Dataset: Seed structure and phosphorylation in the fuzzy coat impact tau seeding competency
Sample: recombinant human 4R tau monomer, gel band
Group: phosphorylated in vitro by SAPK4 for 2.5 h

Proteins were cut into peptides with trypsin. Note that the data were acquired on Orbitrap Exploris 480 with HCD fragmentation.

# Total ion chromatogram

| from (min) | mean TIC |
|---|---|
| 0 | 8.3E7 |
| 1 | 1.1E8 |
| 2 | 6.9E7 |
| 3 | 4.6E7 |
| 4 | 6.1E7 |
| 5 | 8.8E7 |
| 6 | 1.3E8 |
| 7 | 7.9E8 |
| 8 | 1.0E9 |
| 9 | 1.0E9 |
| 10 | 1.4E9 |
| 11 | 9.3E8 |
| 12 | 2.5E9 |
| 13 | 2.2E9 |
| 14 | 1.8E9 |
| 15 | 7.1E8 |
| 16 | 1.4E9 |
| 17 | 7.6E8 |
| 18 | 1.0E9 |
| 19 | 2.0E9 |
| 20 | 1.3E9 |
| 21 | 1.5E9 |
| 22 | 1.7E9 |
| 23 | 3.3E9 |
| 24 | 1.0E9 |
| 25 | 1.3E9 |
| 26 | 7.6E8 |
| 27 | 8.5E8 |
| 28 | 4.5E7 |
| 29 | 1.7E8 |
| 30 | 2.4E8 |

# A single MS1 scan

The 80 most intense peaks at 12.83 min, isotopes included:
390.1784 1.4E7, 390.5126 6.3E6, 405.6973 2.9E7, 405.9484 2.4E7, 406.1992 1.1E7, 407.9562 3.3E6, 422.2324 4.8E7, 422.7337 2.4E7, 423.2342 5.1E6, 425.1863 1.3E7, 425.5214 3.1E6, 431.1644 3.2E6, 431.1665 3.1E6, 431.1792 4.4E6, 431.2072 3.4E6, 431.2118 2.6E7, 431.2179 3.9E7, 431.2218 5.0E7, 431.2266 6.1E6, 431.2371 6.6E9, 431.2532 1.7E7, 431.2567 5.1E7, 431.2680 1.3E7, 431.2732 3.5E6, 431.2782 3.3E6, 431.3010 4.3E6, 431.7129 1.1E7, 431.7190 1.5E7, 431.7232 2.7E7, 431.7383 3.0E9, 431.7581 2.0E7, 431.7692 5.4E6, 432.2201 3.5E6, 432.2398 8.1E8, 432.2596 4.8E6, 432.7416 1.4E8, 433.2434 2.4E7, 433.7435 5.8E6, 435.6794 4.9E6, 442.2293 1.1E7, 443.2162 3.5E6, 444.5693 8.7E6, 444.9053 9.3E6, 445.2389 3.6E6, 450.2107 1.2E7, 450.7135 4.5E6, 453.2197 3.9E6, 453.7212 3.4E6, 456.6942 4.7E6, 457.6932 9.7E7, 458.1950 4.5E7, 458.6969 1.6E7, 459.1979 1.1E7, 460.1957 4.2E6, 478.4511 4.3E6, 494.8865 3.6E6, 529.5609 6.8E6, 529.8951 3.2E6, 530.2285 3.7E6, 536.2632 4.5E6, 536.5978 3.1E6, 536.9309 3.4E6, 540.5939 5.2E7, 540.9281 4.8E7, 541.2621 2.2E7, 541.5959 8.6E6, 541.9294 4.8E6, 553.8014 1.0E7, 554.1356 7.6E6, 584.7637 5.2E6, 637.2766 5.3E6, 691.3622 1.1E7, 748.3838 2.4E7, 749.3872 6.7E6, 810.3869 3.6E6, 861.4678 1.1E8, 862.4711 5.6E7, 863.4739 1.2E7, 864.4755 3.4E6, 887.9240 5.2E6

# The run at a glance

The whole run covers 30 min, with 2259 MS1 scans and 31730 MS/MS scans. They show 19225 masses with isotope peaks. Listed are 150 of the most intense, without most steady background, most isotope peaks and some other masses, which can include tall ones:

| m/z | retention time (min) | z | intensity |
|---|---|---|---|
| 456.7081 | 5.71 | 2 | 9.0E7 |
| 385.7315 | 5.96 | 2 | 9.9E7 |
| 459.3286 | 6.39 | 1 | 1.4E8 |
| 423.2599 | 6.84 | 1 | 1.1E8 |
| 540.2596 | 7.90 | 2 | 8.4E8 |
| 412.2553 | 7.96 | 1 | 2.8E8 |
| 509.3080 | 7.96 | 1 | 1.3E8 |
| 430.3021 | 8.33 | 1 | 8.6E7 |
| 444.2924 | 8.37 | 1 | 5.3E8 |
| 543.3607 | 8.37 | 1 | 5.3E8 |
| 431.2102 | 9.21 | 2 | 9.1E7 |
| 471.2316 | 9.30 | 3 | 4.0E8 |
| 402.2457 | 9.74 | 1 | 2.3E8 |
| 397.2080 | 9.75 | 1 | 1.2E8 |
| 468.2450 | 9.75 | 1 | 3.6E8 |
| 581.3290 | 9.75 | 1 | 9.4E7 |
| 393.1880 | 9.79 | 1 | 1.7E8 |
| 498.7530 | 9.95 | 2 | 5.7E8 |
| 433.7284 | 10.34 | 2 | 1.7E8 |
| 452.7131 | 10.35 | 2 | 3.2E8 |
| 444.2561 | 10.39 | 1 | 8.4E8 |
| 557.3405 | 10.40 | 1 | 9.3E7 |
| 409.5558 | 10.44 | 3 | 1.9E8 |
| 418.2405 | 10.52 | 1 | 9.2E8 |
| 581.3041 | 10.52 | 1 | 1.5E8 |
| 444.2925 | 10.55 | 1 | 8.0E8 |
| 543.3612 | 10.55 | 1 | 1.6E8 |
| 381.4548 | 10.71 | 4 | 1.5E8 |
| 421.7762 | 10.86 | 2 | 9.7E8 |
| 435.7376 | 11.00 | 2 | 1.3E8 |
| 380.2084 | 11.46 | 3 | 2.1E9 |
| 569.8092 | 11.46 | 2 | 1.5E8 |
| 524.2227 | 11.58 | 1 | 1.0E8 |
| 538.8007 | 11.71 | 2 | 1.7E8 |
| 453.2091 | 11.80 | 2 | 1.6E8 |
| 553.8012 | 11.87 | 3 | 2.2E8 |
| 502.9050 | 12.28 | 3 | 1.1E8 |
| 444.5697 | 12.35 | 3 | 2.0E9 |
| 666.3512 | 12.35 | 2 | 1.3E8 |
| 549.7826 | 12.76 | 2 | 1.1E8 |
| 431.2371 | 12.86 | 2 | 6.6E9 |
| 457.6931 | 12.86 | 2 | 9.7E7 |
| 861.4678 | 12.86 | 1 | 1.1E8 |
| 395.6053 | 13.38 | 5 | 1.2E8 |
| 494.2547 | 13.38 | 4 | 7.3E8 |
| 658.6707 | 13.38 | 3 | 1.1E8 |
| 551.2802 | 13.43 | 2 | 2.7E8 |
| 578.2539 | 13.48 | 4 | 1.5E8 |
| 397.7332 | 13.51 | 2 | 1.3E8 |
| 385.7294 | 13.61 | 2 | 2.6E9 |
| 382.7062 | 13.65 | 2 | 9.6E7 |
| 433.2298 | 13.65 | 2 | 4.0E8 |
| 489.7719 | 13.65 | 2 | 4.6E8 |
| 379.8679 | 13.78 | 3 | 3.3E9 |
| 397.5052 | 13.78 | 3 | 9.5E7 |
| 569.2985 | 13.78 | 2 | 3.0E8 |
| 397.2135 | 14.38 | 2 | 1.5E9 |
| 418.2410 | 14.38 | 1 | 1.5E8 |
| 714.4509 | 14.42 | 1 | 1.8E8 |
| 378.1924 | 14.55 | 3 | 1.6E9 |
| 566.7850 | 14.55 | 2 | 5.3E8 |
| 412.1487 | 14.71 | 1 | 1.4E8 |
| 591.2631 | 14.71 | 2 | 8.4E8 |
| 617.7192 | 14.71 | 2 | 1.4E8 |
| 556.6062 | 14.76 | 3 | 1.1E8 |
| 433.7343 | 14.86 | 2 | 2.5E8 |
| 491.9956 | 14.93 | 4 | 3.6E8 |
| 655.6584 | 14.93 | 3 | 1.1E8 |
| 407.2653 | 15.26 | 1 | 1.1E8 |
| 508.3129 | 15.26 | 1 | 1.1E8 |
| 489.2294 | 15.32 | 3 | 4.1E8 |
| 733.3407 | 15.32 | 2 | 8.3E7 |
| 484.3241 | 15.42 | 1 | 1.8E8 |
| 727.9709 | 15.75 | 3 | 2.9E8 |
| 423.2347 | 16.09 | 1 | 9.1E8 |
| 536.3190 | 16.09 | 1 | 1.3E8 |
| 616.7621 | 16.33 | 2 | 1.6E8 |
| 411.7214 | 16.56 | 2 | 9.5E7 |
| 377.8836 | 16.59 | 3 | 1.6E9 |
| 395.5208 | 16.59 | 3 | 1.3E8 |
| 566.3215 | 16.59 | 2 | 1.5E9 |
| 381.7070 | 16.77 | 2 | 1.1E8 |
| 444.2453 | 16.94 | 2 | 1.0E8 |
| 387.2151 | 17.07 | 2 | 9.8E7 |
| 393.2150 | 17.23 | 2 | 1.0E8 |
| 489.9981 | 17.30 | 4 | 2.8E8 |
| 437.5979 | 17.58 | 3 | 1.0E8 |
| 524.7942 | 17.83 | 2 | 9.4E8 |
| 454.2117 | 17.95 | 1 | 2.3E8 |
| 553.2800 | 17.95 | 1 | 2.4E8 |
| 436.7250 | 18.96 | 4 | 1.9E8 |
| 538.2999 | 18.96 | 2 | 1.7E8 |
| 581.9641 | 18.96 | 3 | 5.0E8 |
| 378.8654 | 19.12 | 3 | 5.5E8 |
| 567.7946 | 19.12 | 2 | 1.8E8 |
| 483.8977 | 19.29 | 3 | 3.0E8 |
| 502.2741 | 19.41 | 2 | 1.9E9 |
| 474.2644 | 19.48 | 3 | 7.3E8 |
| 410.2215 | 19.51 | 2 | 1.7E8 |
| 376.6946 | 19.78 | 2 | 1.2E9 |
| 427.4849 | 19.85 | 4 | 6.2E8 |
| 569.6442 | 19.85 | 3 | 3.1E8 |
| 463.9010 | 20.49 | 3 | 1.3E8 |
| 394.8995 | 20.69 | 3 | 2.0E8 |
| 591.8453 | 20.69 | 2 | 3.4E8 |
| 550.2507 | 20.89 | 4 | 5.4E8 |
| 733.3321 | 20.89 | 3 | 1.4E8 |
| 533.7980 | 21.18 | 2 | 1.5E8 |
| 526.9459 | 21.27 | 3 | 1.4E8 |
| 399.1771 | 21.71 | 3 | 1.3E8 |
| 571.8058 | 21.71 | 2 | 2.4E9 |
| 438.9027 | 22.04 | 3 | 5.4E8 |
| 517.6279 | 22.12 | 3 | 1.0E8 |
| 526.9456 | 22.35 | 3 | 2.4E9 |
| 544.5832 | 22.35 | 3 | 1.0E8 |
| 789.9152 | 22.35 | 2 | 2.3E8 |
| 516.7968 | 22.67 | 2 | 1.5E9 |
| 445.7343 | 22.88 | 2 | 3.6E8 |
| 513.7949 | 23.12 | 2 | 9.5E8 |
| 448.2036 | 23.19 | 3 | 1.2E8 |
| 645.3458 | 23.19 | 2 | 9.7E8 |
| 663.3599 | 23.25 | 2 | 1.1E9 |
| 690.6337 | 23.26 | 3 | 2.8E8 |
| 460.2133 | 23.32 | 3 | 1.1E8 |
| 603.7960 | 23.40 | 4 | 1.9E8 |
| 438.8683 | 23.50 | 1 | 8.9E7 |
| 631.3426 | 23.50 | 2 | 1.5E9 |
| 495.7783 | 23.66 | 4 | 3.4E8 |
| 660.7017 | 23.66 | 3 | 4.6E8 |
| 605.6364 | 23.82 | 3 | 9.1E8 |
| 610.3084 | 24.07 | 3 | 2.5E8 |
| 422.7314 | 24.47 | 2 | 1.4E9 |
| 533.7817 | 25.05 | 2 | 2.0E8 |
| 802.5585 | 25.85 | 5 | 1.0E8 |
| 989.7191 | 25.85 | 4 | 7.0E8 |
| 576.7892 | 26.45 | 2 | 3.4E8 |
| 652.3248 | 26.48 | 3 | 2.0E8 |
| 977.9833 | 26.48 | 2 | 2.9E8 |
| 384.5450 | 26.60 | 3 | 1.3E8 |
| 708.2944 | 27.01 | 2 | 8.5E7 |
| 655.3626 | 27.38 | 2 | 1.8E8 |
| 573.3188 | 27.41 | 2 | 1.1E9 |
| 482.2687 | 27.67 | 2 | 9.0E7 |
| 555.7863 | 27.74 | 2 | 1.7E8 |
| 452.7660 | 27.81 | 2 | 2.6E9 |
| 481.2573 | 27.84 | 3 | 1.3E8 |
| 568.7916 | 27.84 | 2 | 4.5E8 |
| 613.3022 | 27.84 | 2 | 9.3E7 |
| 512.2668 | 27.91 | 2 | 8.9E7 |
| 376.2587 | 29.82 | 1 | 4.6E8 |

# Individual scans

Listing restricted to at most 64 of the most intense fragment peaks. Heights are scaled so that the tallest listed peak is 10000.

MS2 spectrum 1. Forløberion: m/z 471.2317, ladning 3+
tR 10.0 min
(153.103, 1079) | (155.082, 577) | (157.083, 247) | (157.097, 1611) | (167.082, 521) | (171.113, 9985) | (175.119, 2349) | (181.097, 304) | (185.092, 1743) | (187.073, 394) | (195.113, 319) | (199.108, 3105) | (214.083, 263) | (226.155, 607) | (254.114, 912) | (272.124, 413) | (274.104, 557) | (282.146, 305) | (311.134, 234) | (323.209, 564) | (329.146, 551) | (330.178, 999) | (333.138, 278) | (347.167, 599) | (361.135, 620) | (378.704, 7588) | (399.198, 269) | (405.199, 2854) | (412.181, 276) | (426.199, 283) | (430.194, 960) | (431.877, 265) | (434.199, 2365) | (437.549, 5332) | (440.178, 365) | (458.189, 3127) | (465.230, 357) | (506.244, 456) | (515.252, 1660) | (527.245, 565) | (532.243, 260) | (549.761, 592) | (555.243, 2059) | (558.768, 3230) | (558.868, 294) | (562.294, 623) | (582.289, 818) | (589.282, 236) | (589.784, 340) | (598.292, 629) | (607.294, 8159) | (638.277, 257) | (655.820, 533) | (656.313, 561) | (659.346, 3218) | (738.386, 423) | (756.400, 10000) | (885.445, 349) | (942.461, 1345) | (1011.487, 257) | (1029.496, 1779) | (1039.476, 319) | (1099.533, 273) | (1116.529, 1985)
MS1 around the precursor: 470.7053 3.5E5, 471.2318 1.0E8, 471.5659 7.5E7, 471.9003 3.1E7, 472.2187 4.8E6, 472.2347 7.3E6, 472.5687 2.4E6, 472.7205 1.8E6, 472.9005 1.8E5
Fragment assignments: {"y1": 175.119, "y3": 347.167, "y4": 434.199, "y5": 562.294, "y6": 659.346, "y6^2+": 330.178, "y7": 756.400, "y7^2+": 378.704, "y8": 885.445, "y9": 942.461, "y10": 1029.496, "y10^2+": 515.252, "y11": 1116.529, "y11^2+": 558.768, "y12^2+": 607.294, "y12^3+": 405.199, "y13^2+": 655.820, "y13^3+": 437.549, "b2": 199.108, "b6": 527.245, "y7-H2O": 738.386, "y10-H2O": 1011.487, "y10-H2O^2+": 506.244, "y11-H2O^2+": 549.761, "y12-H2O^2+": 598.292, "b2-H2O": 181.097, "b7-H2O": 638.277, "a2": 171.113, "parent-H2O^3+": 465.230, "int(PS-CO)": 157.097, "int(PS-H2O)": 167.082, "int(PS)": 185.092, "int(GE)": 187.073, "int(PP)": 195.113, "int(PK)": 226.155, "int(PSS-H2O)": 254.114, "int(PSS)": 272.124, "int(SGE)": 274.104, "int(PPS)": 282.146, "int(PPK)": 323.209, "int(PSSG)": 329.146, "int(SSGE)": 361.135, "int(PPSSG)": 426.199, "int(PSSGE)": 458.189, "int(PPSSGE)": 555.243, "int(PPKSGD)": 582.289}
Peptide: TPPSSGEPPKSGDR
Certainty: almost certain, 99%
Runners-up: none
Protein: Microtubule-associated protein tau (MAPT, P10636)

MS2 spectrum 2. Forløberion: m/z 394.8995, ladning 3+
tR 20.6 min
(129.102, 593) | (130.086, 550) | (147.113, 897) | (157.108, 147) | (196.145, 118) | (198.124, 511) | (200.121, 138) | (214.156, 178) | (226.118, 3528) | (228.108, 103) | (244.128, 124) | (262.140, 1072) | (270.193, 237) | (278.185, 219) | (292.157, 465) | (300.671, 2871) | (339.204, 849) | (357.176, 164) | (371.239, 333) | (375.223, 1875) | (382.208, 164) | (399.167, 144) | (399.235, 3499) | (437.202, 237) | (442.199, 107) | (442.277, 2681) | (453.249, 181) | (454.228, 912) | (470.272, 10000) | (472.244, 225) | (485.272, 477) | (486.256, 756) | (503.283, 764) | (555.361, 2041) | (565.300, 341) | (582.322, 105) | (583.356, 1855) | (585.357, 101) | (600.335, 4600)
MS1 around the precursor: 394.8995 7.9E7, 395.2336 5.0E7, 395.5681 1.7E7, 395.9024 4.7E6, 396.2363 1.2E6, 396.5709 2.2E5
Fragment assignments: {"y1": 147.113, "y2": 262.140, "y3": 375.223, "y4": 503.283, "y5": 600.335, "y5^2+": 300.671, "b2": 270.193, "b3": 399.235, "b3^2+": 200.121, "b4": 470.272, "b5": 583.356, "y1-H2O": 129.102, "y1-NH3": 130.086, "y2-H2O": 244.128, "y4-H2O": 485.272, "y4-NH3": 486.256, "y5-H2O": 582.322, "y5-NH3^2+": 292.157, "b3-NH3": 382.208, "b4-NH3": 453.249, "a3": 371.239, "a4": 442.277, "a5": 555.361, "int(PQ-CO)": 198.124, "int(PQ)": 226.118, "int(IPQ)": 339.204, "int(QID)": 357.176, "int(PQID)": 454.228}
Peptide: RIEAIPQIDK
Certainty: almost certain, 99%
Runners-up: none
Protein: Glutathione S-transferase class-mu 26 kDa isozyme (P08515, Schistosoma japonicum)

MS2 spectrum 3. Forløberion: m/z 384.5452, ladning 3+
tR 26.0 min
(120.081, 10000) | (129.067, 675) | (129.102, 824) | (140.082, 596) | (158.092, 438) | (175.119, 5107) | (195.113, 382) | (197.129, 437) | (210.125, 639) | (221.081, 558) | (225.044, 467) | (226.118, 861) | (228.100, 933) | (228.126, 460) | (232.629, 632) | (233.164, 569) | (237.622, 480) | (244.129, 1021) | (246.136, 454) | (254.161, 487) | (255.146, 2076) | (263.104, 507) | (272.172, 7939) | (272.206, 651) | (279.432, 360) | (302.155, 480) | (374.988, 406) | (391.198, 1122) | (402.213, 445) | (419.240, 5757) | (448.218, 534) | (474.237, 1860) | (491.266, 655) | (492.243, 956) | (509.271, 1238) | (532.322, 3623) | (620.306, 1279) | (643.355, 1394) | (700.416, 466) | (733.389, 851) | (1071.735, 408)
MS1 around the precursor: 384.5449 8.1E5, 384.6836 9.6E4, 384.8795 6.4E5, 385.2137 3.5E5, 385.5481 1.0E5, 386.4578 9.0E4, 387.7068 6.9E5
Fragment assignments: {"y1": 175.119, "y2": 272.172, "y3": 419.240, "y3^2+": 210.125, "y4": 532.322, "b2": 244.129, "b3": 391.198, "b4": 492.243, "b5": 620.306, "b6": 733.389, "y1-NH3": 158.092, "y2-H2O": 254.161, "y2-NH3": 255.146, "y3-NH3": 402.213, "y5-NH3": 643.355, "b2-H2O": 226.118, "b4-H2O": 474.237, "b4-H2O^2+": 237.622, "int(DF)": 263.104, "imm. F": 120.081}
Peptide: KDFTQLFPR
Certainty: almost certain, 99%
Runners-up: none
Protein: Mitogen-activated protein kinase 13 (MAPK13, O15264)

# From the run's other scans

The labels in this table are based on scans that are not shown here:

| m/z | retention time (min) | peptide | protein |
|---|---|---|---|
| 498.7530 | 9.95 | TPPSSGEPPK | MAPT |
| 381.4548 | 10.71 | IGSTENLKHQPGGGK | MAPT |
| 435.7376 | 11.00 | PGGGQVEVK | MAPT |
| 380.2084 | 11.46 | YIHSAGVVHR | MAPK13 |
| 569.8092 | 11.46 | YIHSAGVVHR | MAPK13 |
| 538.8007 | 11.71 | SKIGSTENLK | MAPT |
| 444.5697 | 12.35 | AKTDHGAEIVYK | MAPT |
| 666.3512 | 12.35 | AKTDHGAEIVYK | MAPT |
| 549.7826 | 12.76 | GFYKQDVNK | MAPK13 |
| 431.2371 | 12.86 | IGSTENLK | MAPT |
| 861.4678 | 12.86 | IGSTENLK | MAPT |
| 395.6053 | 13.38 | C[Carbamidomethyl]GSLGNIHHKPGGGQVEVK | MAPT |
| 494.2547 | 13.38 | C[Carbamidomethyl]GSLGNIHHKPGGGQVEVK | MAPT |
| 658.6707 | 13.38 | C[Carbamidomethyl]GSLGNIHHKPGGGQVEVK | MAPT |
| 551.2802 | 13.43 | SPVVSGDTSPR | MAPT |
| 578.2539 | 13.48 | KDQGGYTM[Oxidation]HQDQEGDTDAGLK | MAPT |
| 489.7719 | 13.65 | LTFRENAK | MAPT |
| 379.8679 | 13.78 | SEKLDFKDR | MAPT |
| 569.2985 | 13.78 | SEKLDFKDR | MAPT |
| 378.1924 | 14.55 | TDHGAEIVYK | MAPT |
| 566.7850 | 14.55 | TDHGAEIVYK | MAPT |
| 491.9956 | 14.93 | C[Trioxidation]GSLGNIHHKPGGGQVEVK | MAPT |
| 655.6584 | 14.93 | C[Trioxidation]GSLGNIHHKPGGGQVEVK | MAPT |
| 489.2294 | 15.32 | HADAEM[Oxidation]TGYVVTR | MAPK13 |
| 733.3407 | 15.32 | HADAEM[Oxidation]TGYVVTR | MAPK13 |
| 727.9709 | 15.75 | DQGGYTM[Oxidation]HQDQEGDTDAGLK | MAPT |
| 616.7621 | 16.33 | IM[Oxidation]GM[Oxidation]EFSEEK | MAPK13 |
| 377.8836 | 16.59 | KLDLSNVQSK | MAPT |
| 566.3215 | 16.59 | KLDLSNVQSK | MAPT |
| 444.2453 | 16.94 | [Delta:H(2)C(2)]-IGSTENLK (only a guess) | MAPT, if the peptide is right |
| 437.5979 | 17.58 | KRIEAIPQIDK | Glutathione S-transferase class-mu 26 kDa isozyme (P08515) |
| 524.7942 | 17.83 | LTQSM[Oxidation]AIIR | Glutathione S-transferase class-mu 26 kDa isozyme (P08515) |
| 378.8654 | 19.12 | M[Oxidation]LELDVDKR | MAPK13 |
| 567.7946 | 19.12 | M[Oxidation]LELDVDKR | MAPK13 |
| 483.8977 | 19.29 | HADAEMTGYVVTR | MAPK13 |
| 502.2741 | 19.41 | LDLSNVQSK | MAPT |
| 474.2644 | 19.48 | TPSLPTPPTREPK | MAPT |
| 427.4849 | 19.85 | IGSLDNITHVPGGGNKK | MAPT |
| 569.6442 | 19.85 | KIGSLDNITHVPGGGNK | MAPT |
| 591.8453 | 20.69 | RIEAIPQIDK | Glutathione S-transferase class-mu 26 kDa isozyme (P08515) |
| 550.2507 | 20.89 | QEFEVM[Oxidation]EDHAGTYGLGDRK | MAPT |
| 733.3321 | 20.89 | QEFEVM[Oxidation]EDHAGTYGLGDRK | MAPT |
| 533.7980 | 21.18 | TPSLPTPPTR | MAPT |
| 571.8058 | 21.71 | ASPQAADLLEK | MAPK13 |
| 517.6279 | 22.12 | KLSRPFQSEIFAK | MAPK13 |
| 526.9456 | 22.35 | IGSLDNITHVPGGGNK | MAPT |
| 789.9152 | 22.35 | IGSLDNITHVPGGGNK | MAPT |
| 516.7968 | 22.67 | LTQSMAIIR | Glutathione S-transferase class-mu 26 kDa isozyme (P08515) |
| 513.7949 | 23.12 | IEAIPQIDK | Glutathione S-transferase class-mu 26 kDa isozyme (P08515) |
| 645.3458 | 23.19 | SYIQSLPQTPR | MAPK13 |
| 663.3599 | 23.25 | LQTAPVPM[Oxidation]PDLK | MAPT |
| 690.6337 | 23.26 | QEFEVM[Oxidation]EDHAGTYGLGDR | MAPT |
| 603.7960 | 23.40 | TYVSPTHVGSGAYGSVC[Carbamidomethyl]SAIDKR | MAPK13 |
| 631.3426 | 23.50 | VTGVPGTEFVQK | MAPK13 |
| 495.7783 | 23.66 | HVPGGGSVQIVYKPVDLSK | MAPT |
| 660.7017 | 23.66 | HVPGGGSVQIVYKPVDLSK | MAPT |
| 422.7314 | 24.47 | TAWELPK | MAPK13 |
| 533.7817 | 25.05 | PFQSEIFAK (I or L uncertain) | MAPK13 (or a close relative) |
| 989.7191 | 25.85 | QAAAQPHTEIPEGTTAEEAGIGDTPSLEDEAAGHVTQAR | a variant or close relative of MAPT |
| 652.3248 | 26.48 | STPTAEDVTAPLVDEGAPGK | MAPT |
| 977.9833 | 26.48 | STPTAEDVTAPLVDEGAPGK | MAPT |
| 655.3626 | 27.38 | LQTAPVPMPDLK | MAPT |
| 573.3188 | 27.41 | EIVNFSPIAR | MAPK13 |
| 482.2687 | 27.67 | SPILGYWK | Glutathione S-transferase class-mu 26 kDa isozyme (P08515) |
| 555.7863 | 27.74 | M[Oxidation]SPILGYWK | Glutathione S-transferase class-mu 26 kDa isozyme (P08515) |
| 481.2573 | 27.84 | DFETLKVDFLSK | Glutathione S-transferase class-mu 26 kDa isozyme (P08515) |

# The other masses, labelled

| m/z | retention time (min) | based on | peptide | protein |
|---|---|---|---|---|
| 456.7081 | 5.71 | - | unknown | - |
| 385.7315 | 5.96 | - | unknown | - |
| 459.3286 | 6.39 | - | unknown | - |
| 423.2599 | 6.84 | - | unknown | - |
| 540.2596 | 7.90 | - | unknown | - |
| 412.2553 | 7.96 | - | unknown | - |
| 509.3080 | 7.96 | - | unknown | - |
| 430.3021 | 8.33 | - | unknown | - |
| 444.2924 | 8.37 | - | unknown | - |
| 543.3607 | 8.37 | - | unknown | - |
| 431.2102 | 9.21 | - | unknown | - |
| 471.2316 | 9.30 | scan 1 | TPPSSGEPPKSGDR | MAPT |
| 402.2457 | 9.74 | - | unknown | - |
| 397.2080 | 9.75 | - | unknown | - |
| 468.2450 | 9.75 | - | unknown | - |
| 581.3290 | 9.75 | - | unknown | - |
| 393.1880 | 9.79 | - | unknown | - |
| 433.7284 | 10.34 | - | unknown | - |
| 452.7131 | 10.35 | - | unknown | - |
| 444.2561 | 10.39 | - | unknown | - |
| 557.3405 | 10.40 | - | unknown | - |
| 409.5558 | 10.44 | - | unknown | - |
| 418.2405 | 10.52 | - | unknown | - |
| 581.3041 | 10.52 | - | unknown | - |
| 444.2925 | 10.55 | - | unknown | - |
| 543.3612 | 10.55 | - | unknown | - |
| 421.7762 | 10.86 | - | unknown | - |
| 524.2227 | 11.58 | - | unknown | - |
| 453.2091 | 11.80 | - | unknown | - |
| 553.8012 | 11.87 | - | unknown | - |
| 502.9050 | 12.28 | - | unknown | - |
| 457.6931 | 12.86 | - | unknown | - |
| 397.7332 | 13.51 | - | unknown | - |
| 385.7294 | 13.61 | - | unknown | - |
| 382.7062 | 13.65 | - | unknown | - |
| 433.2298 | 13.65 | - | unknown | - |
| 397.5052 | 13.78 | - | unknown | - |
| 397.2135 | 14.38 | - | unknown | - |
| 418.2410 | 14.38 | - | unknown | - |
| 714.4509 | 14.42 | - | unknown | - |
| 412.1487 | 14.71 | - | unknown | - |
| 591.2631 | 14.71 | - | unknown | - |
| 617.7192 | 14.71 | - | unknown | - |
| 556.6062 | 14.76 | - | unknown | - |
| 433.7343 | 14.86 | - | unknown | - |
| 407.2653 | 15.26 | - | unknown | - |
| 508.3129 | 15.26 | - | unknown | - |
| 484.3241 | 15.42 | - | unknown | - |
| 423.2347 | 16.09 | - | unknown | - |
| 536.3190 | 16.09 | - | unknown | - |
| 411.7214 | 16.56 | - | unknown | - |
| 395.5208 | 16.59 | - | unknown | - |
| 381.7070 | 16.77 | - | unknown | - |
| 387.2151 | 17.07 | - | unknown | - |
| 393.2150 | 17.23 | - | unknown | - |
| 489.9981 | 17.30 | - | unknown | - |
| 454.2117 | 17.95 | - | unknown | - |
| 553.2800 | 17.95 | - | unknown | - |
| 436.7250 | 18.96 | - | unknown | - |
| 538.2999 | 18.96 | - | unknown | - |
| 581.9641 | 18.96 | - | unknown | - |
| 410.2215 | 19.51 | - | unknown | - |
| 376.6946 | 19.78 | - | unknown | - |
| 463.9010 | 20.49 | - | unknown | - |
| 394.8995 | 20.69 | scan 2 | RIEAIPQIDK | Glutathione S-transferase class-mu 26 kDa isozyme (P08515) |
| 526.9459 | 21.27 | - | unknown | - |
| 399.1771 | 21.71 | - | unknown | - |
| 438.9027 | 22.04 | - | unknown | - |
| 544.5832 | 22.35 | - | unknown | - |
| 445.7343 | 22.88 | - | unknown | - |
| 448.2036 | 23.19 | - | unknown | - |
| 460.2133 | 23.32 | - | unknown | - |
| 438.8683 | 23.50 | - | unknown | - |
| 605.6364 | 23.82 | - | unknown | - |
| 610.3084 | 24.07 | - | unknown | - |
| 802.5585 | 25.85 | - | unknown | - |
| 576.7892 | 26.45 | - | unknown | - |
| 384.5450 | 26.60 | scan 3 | KDFTQLFPR | MAPK13 |
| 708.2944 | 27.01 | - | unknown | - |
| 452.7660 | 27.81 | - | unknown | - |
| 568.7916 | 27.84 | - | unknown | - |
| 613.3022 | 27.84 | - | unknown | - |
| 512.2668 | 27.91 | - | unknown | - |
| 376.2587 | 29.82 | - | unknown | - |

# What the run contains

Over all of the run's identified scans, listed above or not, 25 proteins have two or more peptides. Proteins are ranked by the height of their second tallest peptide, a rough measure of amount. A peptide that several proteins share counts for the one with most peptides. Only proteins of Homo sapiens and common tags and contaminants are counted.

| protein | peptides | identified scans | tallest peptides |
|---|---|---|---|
| Microtubule-associated protein tau (MAPT, P10636) | 216 | 977 | 6.6E9 3.3E9 2.4E9 |
| Mitogen-activated protein kinase 13 (MAPK13, O15264) | 79 | 303 | 2.4E9 2.1E9 1.5E9 |
| Glutathione S-transferase class-mu 26 kDa isozyme (P08515, Schistosoma japonicum) | 42 | 119 | 1.5E9 9.5E8 3.4E8 |
| Albumin (ALB, P02769, Bos taurus), a common contaminant | 38 | 48 | 5.2E7 3.4E7 2.1E7 |
| Keratin, type II cytoskeletal 1 (KRT1, P04264), a common contaminant | 20 | 22 | 1.5E7 1.2E7 1.1E7 |
| Keratin, type I cytoskeletal 10 (KRT10, P13645), a common contaminant | 17 | 19 | 1.6E7 7.1E6 7.0E6 |
| Keratin, type II cytoskeletal 2 epidermal (KRT2, P35908), a common contaminant | 13 | 15 | 3.8E6 3.7E6 3.2E6 |
| Nucleophosmin (NPM1, P06748) | 4 | 5 | 4.9E6 2.7E6 4.6E5 |
| Dermcidin (DCD, P81605), a common contaminant | 4 | 4 | 5.0E6 2.7E6 4.5E5 |
| Keratin, type I cytoskeletal 9 (KRT9, P35527), a common contaminant | 11 | 13 | 6.1E6 2.4E6 2.2E6 |
| Beta-lactoglobulin (LGB, P02754, Bos taurus), a common contaminant | 5 | 6 | 4.7E6 2.4E6 2.2E6 |
| Trypsin (P00761, Sus scrofa), a common contaminant | 4 | 5 | 3.7E8 2.1E6 1.2E6 |
| Alpha-S2-casein (CSN1S2, P02663, Bos taurus), a common contaminant | 5 | 5 | 2.2E6 1.8E6 1.3E6 |
| Alpha-S1-casein (CSN1S1, P02662, Bos taurus), a common contaminant | 3 | 6 | 4.5E6 1.6E6 5.6E5 |
| Large ribosomal subunit protein uL18 (RPL5, P46777) | 4 | 4 | 2.9E6 1.6E6 1.4E6 |
| Titin (TTN, Q8WZ42) | 3 | 3 | 2.0E6 1.5E6 6.2E5 |
| Casein kinase I isoform delta (CSNK1D, P48730) | 7 | 7 | 2.4E6 1.3E6 6.5E5 |
| Glycogen synthase kinase-3 beta (GSK3B, P49841) | 3 | 3 | 9.5E5 6.5E5 5.3E5 |
| Keratin, type II cytoskeletal 5 (KRT5, P13647), a common contaminant | 3 | 3 | 8.4E5 5.3E5 1.8E5 |
| Maltose/maltodextrin-binding periplasmic protein (malE, P0AEX9, Escherichia coli) | 2 | 2 | 1.6E6 5.1E5 |
| Calmodulin-like protein 5 (CALML5, Q9NZT1), a common contaminant | 2 | 2 | 9.2E5 3.6E5 |
| Heat shock-related 70 kDa protein 2 (HSPA2, P54652) (or a close relative) | 3 | 3 | 3.2E6 3.3E5 2.2E5 |
| Keratin, type I cytoskeletal 27 (KRT27, Q7Z3Y8) (or a close relative), a common contaminant | 2 | 2 | 8.6E5 2.9E5 |
| Hornerin (HRNR, Q86YZ3), a common contaminant | 4 | 4 | 3.7E5 1.5E5 1.1E5 |
| Collagen alpha-1(I) chain (COL1A1, P02452) | 2 | 2 | 5.3E5 9.3E4 |